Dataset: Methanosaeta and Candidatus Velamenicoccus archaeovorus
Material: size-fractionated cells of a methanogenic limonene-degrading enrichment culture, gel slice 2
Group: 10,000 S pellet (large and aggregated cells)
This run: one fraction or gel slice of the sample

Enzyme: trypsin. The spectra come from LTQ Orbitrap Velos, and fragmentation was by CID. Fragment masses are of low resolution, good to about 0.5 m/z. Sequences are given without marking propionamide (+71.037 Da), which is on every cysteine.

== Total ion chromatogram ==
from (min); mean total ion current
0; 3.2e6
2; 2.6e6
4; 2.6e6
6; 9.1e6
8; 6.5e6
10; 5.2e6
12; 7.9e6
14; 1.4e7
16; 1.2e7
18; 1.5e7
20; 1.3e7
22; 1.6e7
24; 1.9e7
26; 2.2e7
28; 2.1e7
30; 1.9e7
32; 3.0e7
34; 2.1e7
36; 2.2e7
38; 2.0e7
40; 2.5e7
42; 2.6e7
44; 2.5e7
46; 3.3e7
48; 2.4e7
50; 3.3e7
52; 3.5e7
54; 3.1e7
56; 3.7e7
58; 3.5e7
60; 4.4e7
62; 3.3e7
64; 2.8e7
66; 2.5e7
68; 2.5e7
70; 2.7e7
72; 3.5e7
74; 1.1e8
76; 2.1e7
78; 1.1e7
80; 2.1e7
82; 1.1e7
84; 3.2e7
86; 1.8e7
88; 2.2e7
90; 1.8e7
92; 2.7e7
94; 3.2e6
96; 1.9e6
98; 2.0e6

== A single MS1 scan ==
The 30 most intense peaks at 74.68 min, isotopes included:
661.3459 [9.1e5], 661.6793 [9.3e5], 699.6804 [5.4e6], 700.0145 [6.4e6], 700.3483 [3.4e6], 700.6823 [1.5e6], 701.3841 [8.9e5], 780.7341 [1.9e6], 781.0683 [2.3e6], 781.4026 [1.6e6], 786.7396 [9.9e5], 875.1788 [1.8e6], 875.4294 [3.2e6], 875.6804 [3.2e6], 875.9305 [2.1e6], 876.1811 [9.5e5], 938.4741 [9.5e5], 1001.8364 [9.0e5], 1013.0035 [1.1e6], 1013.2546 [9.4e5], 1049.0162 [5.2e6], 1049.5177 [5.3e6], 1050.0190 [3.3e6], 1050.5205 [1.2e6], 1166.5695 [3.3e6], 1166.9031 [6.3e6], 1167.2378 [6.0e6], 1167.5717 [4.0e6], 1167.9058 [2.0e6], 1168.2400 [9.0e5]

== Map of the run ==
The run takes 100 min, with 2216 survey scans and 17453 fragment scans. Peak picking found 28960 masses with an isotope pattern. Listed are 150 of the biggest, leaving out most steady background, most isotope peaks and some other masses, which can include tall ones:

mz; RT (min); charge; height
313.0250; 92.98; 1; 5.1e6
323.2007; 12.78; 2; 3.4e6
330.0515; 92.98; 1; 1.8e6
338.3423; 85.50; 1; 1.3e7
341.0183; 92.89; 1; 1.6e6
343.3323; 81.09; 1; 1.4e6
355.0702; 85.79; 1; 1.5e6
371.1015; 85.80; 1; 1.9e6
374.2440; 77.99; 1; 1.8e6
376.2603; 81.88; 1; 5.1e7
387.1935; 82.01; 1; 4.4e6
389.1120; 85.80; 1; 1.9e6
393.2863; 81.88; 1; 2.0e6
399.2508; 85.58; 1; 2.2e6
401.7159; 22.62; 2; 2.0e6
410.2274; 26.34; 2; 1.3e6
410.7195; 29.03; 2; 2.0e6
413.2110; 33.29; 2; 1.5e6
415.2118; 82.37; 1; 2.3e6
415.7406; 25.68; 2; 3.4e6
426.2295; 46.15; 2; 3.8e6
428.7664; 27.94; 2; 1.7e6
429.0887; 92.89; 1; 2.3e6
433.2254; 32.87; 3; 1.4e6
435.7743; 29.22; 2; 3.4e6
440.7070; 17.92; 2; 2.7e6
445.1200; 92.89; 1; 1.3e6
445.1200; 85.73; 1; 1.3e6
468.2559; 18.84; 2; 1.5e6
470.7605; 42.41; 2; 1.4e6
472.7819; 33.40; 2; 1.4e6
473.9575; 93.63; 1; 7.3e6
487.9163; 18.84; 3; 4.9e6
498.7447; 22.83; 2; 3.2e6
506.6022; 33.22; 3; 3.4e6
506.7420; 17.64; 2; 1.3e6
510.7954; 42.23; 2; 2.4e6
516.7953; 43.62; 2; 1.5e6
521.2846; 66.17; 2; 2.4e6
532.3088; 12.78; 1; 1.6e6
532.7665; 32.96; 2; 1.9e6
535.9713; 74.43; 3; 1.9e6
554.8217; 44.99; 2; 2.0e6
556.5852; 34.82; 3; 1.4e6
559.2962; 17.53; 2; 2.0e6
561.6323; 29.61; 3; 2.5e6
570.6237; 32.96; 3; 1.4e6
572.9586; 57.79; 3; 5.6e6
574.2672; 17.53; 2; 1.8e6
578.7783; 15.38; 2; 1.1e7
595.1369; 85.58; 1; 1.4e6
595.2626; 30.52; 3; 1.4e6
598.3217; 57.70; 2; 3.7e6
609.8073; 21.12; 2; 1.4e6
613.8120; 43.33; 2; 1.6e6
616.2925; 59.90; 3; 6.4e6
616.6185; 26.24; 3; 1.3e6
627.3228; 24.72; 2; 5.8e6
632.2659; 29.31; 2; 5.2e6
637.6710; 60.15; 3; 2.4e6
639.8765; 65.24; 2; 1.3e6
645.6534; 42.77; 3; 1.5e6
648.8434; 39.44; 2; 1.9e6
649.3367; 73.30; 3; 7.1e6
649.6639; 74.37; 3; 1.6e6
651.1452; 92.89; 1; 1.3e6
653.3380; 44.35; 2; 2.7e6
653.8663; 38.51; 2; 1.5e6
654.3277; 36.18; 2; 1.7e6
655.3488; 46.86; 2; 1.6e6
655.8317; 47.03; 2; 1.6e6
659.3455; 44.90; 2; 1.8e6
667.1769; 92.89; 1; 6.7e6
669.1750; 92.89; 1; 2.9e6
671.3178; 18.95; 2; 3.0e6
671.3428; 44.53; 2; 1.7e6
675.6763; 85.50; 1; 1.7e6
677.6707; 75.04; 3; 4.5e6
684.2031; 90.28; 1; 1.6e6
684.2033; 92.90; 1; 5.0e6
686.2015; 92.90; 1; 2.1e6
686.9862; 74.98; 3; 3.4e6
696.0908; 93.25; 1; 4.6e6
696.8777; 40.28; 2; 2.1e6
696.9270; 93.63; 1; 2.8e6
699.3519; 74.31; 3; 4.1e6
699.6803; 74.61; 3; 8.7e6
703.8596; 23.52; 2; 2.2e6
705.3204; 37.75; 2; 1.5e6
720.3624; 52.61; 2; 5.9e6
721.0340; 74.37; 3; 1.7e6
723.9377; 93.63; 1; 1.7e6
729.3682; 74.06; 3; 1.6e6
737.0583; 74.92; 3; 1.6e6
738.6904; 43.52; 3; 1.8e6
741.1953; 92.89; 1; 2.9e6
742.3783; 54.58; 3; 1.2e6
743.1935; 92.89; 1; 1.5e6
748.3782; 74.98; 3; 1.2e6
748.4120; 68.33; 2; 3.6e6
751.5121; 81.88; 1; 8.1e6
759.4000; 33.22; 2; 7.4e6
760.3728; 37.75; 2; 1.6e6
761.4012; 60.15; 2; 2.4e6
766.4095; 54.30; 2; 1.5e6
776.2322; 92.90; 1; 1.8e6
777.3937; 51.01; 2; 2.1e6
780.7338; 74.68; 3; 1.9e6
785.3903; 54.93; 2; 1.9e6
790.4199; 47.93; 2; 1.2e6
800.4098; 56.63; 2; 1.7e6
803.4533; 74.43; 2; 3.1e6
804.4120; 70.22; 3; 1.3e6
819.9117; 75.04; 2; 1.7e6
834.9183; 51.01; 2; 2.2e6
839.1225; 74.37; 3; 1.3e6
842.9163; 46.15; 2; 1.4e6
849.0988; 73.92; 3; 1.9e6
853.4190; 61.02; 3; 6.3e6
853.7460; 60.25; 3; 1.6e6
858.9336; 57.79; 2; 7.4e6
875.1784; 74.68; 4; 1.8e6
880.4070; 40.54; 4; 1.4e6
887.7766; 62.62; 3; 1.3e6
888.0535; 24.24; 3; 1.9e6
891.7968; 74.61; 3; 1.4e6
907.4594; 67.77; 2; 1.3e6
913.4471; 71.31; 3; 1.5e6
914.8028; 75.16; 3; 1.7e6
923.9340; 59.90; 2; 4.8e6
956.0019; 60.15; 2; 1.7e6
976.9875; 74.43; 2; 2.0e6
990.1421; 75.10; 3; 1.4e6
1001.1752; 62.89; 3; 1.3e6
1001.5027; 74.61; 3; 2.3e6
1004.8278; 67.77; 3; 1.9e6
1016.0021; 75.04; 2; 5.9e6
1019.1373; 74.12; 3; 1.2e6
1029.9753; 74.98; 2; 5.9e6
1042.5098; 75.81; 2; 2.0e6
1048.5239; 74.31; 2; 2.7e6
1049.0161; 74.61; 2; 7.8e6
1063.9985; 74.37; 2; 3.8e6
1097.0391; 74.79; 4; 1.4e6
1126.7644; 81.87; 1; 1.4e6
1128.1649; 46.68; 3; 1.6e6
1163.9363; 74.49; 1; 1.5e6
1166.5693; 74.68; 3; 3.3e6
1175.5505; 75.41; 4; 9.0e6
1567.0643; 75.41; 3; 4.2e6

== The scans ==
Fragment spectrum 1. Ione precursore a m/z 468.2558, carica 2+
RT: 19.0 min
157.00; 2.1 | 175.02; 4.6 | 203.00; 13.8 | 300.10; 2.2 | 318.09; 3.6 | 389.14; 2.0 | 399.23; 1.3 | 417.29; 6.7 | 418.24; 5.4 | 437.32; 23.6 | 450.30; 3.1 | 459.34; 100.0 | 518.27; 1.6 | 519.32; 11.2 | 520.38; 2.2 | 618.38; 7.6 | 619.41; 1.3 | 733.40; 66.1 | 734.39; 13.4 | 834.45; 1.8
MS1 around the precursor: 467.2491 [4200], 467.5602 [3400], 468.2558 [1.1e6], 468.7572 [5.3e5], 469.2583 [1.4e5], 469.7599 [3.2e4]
Putative peptide: TTDVTGTIK
Assignment confidence: confident, 99%
Interpreted peaks:
a2	175.02
b2	203.00
b3-H2O	300.10
b3	318.09
a4	389.14
b4-H2O	399.23
b4	417.29
prec-H2O^2	459.34
b5	518.27
y5	519.32
y5 isotope	520.38
y6	618.38
y6 isotope	619.41
y7	733.40
y7 isotope	734.39
y8	834.45

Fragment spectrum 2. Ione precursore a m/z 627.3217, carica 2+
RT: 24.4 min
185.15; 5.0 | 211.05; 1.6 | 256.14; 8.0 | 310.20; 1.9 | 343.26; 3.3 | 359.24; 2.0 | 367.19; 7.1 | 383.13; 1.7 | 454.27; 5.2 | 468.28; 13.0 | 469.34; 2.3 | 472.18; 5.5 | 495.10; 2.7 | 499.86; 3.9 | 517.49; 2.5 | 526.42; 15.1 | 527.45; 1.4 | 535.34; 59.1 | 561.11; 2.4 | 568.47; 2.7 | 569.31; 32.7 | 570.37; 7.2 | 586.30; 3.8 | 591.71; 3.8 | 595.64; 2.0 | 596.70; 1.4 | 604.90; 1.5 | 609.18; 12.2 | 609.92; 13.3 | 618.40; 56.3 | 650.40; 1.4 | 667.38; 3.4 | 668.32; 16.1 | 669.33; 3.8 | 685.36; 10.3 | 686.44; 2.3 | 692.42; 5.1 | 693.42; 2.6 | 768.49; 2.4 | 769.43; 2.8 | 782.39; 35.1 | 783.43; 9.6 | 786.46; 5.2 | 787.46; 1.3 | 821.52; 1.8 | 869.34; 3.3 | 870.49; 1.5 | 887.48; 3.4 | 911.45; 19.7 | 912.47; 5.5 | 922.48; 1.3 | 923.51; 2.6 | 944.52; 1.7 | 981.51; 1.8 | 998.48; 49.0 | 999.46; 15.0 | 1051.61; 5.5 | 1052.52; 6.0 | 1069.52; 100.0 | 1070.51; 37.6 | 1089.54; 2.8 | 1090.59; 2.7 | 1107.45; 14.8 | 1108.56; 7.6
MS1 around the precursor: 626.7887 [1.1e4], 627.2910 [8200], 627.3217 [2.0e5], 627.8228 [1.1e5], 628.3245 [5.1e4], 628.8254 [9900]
Putative peptide: AIASENVTTGYK
Assignment confidence: confident, 99%
Interpreted peaks:
b2	185.15
b3	256.14
y2	310.20
b4	343.26
y3	367.19
b5-H2O	454.27
y4	468.28
y4 isotope	469.34
b5	472.18
y9^2	499.86
y10-H2O^2	526.42
y10^2	535.34
y5	569.31
y5 isotope	570.37
b6	586.30
y11^2	591.71
prec-H2O^2	618.40
b7-H2O	667.38
y6	668.32
y6 isotope	669.33
b7	685.36
b7 isotope	686.44
b8-H2O	768.49
b8-NH3	769.43
y7	782.39
y7 isotope	783.43
b8	786.46
b8 isotope	787.46
b9-H2O	869.34
b9	887.48
y8	911.45
y8 isotope	912.47
b10	944.52
y9	998.48
y9 isotope	999.46
y10-H2O	1051.61
y10-NH3	1052.52
y10	1069.52
y10 isotope	1070.51
b11-H2O	1089.54
b11	1107.45
b11 isotope	1108.56

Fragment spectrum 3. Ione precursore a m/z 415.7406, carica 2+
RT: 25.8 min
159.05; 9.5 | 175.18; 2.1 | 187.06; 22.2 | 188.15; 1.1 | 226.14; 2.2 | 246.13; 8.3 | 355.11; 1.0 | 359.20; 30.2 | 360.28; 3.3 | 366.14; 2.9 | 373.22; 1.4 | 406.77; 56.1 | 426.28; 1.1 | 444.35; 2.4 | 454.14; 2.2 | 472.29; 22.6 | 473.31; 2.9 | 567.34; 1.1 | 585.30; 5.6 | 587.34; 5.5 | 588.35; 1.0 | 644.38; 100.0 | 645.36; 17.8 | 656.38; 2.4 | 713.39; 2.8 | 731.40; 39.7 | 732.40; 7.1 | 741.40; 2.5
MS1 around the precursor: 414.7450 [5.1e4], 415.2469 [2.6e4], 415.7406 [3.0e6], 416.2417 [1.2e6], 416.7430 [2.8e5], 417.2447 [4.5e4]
Putative peptide: VSGDILAR
Assignment confidence: confident, 99%
Interpreted peaks:
a2	159.05
y1	175.18
b2	187.06
b3-H2O	226.14
y2	246.13
y3 or b4	359.20
y7^2	366.14
prec-H2O^2	406.77
b5-H2O	454.14
y4	472.29
y4 isotope	473.31
b6-H2O	567.34
b6	585.30
y5	587.34
y5 isotope	588.35
y6	644.38
y6 isotope	645.36
b7	656.38
y7-H2O	713.39
y7	731.40
y7 isotope	732.40

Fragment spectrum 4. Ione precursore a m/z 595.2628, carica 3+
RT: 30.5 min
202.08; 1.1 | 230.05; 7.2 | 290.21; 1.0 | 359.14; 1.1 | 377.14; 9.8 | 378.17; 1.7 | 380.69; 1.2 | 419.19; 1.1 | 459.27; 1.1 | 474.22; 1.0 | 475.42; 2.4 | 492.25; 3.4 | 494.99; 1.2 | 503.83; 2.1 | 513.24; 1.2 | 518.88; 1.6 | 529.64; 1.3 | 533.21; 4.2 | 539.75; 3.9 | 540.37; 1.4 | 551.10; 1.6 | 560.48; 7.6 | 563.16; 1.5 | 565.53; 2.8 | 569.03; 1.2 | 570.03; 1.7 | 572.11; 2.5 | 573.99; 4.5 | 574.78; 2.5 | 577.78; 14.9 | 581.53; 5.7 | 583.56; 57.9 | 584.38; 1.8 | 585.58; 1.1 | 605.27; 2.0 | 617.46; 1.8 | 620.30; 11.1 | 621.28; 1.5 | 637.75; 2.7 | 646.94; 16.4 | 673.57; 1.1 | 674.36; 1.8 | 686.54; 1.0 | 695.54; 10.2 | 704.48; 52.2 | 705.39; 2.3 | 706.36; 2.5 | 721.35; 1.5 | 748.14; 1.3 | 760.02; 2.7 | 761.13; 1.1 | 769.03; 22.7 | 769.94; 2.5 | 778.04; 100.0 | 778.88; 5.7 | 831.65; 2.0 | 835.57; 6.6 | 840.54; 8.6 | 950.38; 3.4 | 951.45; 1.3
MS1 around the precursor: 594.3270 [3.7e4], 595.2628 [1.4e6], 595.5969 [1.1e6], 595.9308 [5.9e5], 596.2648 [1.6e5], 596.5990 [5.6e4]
Putative peptide: NDFDLTKGDGTSNEDR
Assignment confidence: confident, 99%
Interpreted peaks:
b2	230.05
b3	377.14
b3 isotope	378.17
b4	492.25
b9^2	503.83
y4	533.21
y10^2	539.75
b5	605.27
y5	620.30
y5 isotope	621.28
y12^2	646.94
y13-H2O^2	695.54
y13^2	704.48
b6	706.36
y14-H2O^2	769.03
y14^2	778.04
y15^2	835.57
y9	950.38
y9 isotope	951.45

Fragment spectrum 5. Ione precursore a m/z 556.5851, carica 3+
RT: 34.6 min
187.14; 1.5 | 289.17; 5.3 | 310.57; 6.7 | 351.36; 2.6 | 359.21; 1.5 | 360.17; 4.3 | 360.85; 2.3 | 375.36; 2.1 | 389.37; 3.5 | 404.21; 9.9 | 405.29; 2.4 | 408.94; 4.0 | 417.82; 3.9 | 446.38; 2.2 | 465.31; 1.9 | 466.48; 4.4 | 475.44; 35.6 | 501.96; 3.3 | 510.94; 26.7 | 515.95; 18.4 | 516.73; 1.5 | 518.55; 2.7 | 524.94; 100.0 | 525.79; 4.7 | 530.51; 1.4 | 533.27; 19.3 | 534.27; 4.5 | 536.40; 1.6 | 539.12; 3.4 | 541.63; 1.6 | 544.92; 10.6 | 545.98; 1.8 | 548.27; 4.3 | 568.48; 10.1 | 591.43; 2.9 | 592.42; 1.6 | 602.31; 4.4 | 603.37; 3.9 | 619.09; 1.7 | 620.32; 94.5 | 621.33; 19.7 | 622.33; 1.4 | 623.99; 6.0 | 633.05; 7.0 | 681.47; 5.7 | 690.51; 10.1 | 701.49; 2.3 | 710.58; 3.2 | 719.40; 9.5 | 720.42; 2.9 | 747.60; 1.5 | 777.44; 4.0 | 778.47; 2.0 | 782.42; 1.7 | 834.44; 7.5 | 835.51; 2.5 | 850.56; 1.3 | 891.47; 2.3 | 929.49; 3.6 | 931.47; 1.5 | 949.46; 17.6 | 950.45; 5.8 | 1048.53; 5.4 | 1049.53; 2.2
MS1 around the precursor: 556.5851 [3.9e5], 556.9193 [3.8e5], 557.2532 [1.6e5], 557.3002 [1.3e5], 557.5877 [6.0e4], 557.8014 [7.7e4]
Putative peptide: (ac)-MGATEACLMNEEKK
Assignment confidence: confident, 99%
Interpreted peaks:
y3	404.21
y3 isotope	405.29
b9^2	510.94
y4 or y8^2	533.27
b10^2	568.48
y12^2	719.40
b7	777.44
y7	891.47

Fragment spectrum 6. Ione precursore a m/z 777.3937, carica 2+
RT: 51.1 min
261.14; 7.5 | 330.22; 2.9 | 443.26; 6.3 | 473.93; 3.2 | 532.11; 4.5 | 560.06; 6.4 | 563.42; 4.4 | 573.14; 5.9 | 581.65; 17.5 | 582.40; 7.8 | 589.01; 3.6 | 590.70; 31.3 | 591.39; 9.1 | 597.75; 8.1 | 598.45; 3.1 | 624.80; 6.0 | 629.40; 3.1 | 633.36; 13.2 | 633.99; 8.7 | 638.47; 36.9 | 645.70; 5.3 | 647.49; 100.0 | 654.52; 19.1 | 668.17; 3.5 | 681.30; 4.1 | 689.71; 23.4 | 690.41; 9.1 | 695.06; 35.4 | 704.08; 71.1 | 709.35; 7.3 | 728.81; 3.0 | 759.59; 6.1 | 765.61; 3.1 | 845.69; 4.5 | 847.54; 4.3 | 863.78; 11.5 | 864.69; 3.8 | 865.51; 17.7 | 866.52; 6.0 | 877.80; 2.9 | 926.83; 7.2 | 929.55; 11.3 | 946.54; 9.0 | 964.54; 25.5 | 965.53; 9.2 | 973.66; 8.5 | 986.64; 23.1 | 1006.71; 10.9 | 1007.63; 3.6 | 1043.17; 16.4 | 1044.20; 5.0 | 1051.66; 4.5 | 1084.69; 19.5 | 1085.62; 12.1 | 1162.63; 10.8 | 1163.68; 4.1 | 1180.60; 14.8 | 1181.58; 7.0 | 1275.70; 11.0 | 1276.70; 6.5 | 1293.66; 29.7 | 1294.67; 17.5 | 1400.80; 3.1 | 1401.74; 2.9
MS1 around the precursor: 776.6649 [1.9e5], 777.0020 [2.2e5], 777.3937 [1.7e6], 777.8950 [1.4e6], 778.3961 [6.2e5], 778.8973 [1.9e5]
Putative peptide: EGGHTVGAGVVSEIIE
Assignment confidence: confident, 99%
Interpreted peaks:
y2	261.14
b6-H2O	563.42
y5	590.70
b7	638.47
b14^2	647.49
y6	689.71
b15-H2O^2	695.06
b15^2 or y15-H2O^2	704.08
b8	709.35
y8	845.69
b10-H2O	847.54
b10	865.51
b10 isotope	866.52
b11-H2O	946.54
b11	964.54
b11 isotope	965.53
y10	973.66
b12	1051.66
b13-H2O	1162.63
b13-H2O isotope	1163.68
b13	1180.60
b13 isotope	1181.58
b14-H2O	1275.70
b14-H2O isotope	1276.70
b14	1293.66
b14 isotope	1294.67

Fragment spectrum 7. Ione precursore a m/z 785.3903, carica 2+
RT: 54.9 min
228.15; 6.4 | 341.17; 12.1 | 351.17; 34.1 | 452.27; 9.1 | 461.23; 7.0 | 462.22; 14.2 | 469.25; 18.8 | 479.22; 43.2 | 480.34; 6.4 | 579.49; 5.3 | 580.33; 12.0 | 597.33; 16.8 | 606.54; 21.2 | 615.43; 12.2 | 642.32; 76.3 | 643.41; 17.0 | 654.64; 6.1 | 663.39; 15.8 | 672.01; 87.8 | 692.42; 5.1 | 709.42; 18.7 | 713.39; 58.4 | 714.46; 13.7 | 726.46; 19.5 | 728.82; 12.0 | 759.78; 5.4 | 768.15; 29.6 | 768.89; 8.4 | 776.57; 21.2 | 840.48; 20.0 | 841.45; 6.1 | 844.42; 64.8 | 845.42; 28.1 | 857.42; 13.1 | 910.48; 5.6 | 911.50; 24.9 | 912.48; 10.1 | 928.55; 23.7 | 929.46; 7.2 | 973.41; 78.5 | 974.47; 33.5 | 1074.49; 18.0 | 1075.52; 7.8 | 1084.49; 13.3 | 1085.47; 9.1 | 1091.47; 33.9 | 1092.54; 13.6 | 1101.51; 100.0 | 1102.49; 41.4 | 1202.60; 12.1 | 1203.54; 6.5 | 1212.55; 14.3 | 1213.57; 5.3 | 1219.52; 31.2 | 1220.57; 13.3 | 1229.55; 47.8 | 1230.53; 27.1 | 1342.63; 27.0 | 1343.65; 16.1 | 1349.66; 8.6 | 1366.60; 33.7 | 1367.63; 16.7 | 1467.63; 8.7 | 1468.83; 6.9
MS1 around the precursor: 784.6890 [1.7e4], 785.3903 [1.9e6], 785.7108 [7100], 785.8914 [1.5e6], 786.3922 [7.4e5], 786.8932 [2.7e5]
Putative peptide: LNLQQEMAYQFGK
Assignment confidence: confident, 99%
Interpreted peaks:
b2	228.15
b3	341.17
y3	351.17
b4-NH3	452.27
y4-H2O	461.23
y4-NH3	462.22
b4	469.25
y4	479.22
y4 isotope	480.34
b5-H2O	579.49
b5-NH3	580.33
b5	597.33
y10^2	615.43
y5	642.32
y5 isotope	643.41
y11^2	672.01
b6-NH3	709.42
y6	713.39
y6 isotope	714.46
b6	726.46
y12^2	728.82
prec-H2O^2	776.57
y7	844.42
y7 isotope	845.42
b7	857.42
b8-H2O	910.48
b8-NH3	911.50
b8-NH3 isotope	912.48
b8	928.55
b8 isotope	929.46
y8	973.41
y8 isotope	974.47
b9-NH3	1074.49
b9-NH3 isotope	1075.52
y9-NH3	1084.49
y9-NH3 isotope	1085.47
b9	1091.47
b9 isotope	1092.54
y9	1101.51
y9 isotope	1102.49
b10-NH3	1202.60
b10-NH3 isotope	1203.54
y10-NH3	1212.55
y10-NH3 isotope	1213.57
b10	1219.52
b10 isotope	1220.57
y10	1229.55
y10 isotope	1230.53
y11	1342.63
y11 isotope	1343.65
b11-NH3	1349.66
b11	1366.60
b11 isotope	1367.63

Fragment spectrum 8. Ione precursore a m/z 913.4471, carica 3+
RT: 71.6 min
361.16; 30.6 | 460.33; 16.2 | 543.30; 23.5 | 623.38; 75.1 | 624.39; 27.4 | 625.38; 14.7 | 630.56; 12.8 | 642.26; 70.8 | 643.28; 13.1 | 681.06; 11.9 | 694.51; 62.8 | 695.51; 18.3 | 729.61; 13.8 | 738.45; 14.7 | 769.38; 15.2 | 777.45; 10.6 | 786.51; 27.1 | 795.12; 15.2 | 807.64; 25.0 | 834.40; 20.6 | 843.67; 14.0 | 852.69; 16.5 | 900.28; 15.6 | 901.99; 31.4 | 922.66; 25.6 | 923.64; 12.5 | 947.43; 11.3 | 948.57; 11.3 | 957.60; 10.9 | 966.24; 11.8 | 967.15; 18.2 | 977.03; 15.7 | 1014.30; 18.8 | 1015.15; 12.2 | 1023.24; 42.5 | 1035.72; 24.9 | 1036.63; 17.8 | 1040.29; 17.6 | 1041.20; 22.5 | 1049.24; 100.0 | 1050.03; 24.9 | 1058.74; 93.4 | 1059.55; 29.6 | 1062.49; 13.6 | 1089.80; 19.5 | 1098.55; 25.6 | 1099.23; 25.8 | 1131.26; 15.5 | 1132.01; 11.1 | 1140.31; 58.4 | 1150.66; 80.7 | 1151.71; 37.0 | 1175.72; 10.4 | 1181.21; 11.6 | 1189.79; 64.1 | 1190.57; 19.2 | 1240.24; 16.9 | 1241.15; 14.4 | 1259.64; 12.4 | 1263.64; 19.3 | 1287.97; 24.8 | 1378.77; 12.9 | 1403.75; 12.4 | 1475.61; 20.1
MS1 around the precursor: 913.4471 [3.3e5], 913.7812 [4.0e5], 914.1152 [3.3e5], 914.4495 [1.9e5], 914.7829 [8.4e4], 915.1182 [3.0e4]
Putative peptide: NWNQVGSSNSNATDIDLDLAYVTLK
Assignment confidence: confident, 99%
Interpreted peaks:
y3	361.16
y4	460.33
b4	543.30
y5	623.38
b12^2	630.56
b5	642.26
b5 isotope	643.28
b13^2 or y12-H2O^2	681.06
y6	694.51
y6 isotope	695.51
b14-H2O^2	729.61
b14^2	738.45
b7-NH3	769.38
b7	786.51
b15^2	795.12
y7	807.64
b16-H2O^2	843.67
b16^2	852.69
y8	922.66
y8 isotope	923.64
b18-H2O^2	957.60
y18^2	977.03
b19^2	1023.24
y9	1035.72
y9 isotope	1036.63
y20^2	1049.24
b20^2	1058.74
y21^2	1098.55
b21-H2O^2	1131.26
b21^2	1140.31
y10	1150.66
y10 isotope	1151.71
b22^2	1189.79
b23^2	1240.24
b12	1259.64
y11	1263.64
y12	1378.77
b14	1475.61

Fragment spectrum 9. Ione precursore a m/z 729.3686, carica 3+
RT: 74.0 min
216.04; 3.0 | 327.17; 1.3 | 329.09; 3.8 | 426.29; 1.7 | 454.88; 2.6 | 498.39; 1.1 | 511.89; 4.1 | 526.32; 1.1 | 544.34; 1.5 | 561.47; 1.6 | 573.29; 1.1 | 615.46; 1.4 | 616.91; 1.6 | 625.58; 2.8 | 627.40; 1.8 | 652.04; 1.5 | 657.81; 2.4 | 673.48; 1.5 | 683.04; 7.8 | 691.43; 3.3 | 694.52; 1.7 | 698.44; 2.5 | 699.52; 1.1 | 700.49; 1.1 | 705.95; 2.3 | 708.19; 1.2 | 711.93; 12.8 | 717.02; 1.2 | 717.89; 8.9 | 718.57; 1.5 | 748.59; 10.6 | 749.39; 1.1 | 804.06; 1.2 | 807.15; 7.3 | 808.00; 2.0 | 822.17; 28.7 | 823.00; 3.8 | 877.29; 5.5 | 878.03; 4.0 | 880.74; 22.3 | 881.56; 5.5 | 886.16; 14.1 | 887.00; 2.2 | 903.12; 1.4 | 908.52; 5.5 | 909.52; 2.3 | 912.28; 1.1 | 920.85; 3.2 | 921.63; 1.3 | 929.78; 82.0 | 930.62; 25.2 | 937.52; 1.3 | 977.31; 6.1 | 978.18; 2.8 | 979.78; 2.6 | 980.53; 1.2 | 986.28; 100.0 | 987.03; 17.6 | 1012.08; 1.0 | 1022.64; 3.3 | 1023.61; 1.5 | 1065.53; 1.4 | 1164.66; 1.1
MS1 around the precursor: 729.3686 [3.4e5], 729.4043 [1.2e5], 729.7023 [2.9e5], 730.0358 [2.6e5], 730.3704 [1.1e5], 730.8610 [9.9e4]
Putative peptide: SQLSQFMDQVNPLAELTHK
Assignment confidence: confident, 99%
Interpreted peaks:
b2	216.04
b3	329.09
y8^2	454.88
y9^2	511.89
y11^2	625.58
y17^3	657.81
y12^2	683.04
b6	691.43
y6	698.44
y6 isotope	699.52
y13^2	748.59
y14^2 or b7	822.17
y15^2	886.16
y8	908.52
y8 isotope	909.52
y16^2	929.78
y17^2	986.28
y9	1022.64
y9 isotope	1023.61

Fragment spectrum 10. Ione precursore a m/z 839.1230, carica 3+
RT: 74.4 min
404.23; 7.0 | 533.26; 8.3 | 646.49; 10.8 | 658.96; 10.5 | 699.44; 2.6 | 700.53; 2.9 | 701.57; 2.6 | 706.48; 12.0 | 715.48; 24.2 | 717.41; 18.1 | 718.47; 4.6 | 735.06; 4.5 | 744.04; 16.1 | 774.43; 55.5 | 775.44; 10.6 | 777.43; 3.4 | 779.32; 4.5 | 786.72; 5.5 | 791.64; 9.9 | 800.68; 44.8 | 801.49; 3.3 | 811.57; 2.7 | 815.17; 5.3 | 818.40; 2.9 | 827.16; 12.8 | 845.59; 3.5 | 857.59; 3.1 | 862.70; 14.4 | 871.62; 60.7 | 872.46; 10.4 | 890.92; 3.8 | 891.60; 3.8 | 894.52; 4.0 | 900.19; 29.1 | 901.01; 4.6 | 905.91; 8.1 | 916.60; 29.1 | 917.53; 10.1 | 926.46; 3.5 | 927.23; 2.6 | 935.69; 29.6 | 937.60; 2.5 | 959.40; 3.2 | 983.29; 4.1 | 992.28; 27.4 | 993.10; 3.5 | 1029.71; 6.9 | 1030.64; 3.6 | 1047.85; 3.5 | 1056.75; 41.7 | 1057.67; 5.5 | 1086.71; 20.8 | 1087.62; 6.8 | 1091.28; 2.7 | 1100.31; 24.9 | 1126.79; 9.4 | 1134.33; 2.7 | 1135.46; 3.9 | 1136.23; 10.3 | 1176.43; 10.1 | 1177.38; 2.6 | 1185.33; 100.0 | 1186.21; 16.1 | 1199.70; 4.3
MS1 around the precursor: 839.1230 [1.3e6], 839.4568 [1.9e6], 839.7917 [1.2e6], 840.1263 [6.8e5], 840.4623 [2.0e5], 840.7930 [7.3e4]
Putative peptide: TFDVSRPGVASQALGIAAGALESAVK
Assignment confidence: confident, 99%
Interpreted peaks:
y5 or b5-NH3	533.26
y6	646.49
b13^2	658.96
y7-H2O	699.44
b6 or b14-H2O^2	706.48
b14^2	715.48
y7	717.41
y7 isotope	718.47
y8	774.43
y8 isotope	775.44
b16-H2O^2	791.64
b16^2	800.68
b17-H2O^2	827.16
y9	845.59
b18-H2O^2	862.70
b18^2	871.62
b19^2	900.19
y20^2	905.91
y10	916.60
y10 isotope	917.53
b20^2	935.69
b21^2	992.28
y11	1029.71
b22^2	1056.75
y12	1086.71
y12 isotope	1087.62
b23^2	1100.31
b24-H2O^2	1126.79
y24^2	1134.33
b25-H2O^2	1176.43
b25^2	1185.33
y13	1199.70

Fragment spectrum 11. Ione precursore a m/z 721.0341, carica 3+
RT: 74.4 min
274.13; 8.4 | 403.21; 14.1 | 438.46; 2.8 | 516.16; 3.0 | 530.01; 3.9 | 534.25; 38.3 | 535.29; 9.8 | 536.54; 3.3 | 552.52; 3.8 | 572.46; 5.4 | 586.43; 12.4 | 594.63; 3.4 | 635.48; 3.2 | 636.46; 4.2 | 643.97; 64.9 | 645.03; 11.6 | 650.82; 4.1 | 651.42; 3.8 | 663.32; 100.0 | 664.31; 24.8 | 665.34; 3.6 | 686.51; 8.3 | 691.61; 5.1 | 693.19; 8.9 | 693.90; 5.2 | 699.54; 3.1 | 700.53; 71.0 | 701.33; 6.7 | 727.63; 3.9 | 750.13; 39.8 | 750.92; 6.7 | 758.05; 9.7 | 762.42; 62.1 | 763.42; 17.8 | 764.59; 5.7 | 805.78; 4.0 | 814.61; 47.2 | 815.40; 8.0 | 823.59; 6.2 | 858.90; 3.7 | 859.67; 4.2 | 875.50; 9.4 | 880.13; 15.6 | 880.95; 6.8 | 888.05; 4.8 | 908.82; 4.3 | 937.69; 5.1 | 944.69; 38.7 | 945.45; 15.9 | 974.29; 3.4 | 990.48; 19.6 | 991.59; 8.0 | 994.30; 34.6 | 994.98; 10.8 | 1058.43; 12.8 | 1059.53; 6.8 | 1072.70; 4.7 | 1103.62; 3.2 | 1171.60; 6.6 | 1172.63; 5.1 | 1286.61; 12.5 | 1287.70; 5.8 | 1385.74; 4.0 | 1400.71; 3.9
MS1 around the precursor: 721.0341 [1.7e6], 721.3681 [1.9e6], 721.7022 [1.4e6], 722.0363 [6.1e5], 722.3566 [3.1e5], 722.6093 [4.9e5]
Putative peptide: VDMVQDKELIDLVEMEVR
Assignment confidence: confident, 99%
Interpreted peaks:
y2	274.13
y3	403.21
y4-H2O	516.16
y4	534.25
y4 isotope	535.29
y9^2	552.52
b10^2	586.43
b11^2	643.97
y5	663.32
y5 isotope	664.31
b12^2	700.53
b13^2	750.13
y6	762.42
y6 isotope	763.42
b14^2	814.61
y14^2	858.90
y7	875.50
b15^2	880.13
b16^2	944.69
y8	990.48
y8 isotope	991.59
b17^2	994.30
b9	1058.43
b9 isotope	1059.53
y9	1103.62
b10	1171.60
b10 isotope	1172.63
b11	1286.61
b11 isotope	1287.70

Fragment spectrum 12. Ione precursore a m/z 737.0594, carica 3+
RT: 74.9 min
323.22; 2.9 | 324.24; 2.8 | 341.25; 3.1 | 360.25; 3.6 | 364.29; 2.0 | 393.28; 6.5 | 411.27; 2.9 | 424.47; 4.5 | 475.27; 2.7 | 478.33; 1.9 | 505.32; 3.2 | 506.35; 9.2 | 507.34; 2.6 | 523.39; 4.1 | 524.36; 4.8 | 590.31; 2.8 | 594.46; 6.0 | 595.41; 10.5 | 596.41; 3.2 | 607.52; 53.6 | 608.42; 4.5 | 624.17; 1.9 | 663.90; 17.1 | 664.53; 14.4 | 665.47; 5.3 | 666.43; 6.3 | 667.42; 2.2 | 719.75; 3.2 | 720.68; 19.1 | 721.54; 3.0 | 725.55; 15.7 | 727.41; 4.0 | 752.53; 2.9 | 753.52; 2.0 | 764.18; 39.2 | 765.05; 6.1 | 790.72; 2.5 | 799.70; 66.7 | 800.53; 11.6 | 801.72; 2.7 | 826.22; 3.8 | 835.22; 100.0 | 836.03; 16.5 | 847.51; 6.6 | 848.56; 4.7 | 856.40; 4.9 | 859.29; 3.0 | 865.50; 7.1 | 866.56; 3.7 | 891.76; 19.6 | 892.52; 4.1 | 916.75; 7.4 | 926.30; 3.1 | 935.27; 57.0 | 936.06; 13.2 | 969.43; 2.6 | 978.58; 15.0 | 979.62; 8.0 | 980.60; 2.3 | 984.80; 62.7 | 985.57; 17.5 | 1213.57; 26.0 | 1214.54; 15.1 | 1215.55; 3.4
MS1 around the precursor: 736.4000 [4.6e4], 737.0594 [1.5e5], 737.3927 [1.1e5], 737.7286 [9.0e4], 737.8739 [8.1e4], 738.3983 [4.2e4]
Putative peptide: QLVSLAASLIPFLEHDDANR
Assignment confidence: confident, 99%
Interpreted peaks:
b3-H2O	323.22
b3	341.25
y3	360.25
b4-NH3	411.27
y4	475.27
b5-H2O	523.39
b5-NH3	524.36
y5	590.31
b6-NH3	595.41
b6-NH3 isotope	596.41
y10^2	607.52
y11^2	663.90
b7-NH3	666.43
b7-NH3 isotope	667.42
y12^2	720.68
y6	727.41
y13^2	764.18
y14^2	799.70
y15^2	835.22
y7	856.40
b9-H2O	865.50
y16^2	891.76
y17^2	935.27
y8	969.43
b10-H2O	978.58
y18^2	984.80
y10	1213.57
y10 isotope	1214.54

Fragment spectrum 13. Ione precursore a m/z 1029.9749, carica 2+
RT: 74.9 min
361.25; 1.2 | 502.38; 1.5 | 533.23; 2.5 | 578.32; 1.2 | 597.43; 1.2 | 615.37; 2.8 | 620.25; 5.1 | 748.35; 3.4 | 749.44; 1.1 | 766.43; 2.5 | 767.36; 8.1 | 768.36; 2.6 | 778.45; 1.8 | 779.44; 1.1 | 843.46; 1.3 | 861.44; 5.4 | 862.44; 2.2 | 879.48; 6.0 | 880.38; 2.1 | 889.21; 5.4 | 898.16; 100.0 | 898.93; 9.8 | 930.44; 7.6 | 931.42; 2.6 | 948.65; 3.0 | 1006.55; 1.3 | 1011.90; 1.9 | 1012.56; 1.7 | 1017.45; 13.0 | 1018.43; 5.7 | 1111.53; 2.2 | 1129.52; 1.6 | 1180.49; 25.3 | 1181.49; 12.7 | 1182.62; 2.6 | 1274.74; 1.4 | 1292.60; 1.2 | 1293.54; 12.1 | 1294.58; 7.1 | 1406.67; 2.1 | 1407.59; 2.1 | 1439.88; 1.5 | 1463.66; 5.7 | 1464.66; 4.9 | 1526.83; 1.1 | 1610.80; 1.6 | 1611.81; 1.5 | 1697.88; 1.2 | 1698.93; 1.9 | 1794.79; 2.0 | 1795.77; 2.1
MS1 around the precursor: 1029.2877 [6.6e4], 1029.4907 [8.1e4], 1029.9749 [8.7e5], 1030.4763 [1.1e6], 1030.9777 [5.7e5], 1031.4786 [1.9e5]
Putative peptide: YTPSFGLIYSYFSGDADR
Assignment confidence: confident, 99%
Interpreted peaks:
y3	361.25
y5	533.23
b5-H2O	578.32
y6	620.25
b7-H2O	748.35
b7-H2O isotope	749.44
b7	766.43
y7	767.36
y7 isotope	768.36
b8-H2O	861.44
b8	879.48
b8 isotope	880.38
y16^2	898.16
y8	930.44
y8 isotope	931.42
y17^2	948.65
y9	1017.45
y9 isotope	1018.43
b10-H2O	1111.53
b10	1129.52
y10	1180.49
y10 isotope	1181.49
b11	1292.60
y11	1293.54
y11 isotope	1294.58
y12	1406.67
y12 isotope	1407.59
y13	1463.66
y13 isotope	1464.66
y16	1794.79
y16 isotope	1795.77

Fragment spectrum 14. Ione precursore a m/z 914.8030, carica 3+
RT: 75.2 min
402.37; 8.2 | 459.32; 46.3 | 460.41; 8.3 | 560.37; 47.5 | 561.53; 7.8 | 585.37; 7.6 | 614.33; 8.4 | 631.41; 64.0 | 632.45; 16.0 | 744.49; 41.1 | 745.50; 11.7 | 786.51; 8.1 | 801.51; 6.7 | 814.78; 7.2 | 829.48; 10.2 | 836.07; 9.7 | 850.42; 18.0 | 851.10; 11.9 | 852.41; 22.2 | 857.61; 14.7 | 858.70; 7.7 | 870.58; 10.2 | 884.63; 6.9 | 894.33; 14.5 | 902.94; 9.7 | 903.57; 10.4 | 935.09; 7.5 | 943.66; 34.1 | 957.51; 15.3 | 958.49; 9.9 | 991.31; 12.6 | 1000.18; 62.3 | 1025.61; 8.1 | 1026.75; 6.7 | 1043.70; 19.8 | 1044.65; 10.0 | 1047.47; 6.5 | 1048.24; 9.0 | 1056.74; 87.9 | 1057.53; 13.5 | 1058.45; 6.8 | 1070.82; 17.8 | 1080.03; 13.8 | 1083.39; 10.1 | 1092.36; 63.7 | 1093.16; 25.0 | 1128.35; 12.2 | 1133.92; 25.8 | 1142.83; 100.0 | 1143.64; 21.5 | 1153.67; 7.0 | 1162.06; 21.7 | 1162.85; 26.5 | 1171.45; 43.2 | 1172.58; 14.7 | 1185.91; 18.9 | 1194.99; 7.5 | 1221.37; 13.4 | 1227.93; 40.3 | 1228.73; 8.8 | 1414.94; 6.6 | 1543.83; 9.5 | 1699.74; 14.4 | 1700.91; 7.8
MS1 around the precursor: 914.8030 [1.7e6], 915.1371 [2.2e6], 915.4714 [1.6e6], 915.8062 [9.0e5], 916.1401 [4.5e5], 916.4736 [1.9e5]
Putative peptide: GILADDPFQTIDQEGVGELIATGINR
Assignment confidence: confident, 99%
Interpreted peaks:
y3	402.37
y4	459.32
y4 isotope	460.41
y5	560.37
y5 isotope	561.53
b6	585.37
y6-NH3	614.33
y6	631.41
y6 isotope	632.45
y7	744.49
y7 isotope	745.50
y15^2	786.51
b8	829.48
b16^2	850.42
y8	857.61
y8 isotope	858.70
y17-H2O^2	884.63
b18^2	943.66
b9 or y18^2	957.51
b19-H2O^2	991.31
b19^2	1000.18
y10-H2O	1025.61
y10-H2O isotope	1026.75
y10	1043.70
y10 isotope	1044.65
b20-H2O^2	1047.47
b20^2	1056.74
y20-H2O^2	1070.82
y20^2	1080.03
b21^2	1092.36
y21-H2O^2	1128.35
b22^2 or y11	1142.83
b11-H2O	1153.67
b23-H2O^2	1162.06
b23^2	1171.45
y22^2	1194.99
y23-H2O^2	1221.37
b24^2	1227.93
b14	1543.83
b16	1699.74
b16 isotope	1700.91

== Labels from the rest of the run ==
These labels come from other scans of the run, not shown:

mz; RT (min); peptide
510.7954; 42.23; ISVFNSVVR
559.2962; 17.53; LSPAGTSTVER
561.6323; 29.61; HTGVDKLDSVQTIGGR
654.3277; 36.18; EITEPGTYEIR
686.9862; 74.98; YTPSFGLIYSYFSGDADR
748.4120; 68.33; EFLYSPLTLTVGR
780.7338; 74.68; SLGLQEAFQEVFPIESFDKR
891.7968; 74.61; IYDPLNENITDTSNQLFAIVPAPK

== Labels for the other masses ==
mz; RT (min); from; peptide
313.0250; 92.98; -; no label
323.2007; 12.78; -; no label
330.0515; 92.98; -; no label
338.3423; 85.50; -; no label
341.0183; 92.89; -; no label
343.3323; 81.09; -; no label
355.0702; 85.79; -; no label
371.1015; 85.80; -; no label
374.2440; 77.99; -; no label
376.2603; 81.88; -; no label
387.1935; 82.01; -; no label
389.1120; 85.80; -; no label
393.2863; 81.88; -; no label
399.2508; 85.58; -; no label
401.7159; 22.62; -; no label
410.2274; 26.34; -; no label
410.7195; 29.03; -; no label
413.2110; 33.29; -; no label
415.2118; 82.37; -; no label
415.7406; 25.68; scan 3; VSGDILAR
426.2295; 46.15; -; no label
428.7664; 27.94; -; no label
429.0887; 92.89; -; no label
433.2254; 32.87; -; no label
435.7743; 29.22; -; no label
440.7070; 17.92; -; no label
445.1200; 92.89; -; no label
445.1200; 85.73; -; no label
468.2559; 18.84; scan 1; TTDVTGTIK
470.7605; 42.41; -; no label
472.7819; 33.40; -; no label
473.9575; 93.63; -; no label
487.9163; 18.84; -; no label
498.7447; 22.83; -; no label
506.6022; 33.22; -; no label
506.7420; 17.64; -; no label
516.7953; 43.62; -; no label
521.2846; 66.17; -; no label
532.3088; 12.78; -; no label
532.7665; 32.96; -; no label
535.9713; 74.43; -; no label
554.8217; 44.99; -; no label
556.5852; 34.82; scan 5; (ac)-MGATEACLMNEEKK
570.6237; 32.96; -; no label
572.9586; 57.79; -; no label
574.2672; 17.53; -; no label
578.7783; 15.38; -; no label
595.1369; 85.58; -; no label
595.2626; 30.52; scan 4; NDFDLTKGDGTSNEDR
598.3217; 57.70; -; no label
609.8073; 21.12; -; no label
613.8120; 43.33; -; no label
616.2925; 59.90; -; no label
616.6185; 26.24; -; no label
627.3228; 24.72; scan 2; AIASENVTTGYK
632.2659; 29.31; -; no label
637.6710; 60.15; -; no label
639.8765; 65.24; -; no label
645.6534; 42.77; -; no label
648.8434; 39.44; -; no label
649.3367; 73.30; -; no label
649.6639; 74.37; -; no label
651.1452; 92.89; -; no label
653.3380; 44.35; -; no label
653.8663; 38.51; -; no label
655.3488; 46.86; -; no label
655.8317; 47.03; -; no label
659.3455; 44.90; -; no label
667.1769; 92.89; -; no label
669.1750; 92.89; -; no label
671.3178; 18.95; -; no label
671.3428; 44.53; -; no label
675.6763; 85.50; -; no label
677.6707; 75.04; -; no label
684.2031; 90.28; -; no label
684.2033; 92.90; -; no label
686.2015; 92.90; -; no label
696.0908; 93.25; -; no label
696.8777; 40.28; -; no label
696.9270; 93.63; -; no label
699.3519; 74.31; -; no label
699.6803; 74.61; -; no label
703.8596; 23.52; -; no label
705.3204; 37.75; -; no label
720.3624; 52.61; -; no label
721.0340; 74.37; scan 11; VDMVQDKELIDLVEMEVR
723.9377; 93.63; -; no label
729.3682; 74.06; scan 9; SQLSQFMDQVNPLAELTHK
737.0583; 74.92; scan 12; QLVSLAASLIPFLEHDDANR
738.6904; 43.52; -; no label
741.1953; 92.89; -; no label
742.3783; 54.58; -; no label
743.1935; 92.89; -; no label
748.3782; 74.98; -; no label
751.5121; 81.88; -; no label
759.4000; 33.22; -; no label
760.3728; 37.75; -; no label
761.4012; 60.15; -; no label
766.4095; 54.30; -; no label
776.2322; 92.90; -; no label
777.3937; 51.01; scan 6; EGGHTVGAGVVSEIIE
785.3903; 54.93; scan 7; LNLQQEMAYQFGK
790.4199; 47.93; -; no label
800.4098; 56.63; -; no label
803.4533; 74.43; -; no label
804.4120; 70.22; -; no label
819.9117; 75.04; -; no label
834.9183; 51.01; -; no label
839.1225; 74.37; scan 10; TFDVSRPGVASQALGIAAGALESAVK
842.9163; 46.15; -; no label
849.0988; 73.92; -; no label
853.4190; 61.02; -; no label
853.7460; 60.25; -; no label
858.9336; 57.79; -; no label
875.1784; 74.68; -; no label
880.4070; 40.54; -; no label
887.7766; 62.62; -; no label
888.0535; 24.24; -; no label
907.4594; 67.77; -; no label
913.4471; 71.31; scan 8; NWNQVGSSNSNATDIDLDLAYVTLK
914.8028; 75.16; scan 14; GILADDPFQTIDQEGVGELIATGINR
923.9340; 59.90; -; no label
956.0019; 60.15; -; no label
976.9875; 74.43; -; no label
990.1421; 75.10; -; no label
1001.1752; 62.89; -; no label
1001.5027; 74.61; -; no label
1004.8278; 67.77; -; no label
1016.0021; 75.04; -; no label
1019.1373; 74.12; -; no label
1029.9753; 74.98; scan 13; YTPSFGLIYSYFSGDADR
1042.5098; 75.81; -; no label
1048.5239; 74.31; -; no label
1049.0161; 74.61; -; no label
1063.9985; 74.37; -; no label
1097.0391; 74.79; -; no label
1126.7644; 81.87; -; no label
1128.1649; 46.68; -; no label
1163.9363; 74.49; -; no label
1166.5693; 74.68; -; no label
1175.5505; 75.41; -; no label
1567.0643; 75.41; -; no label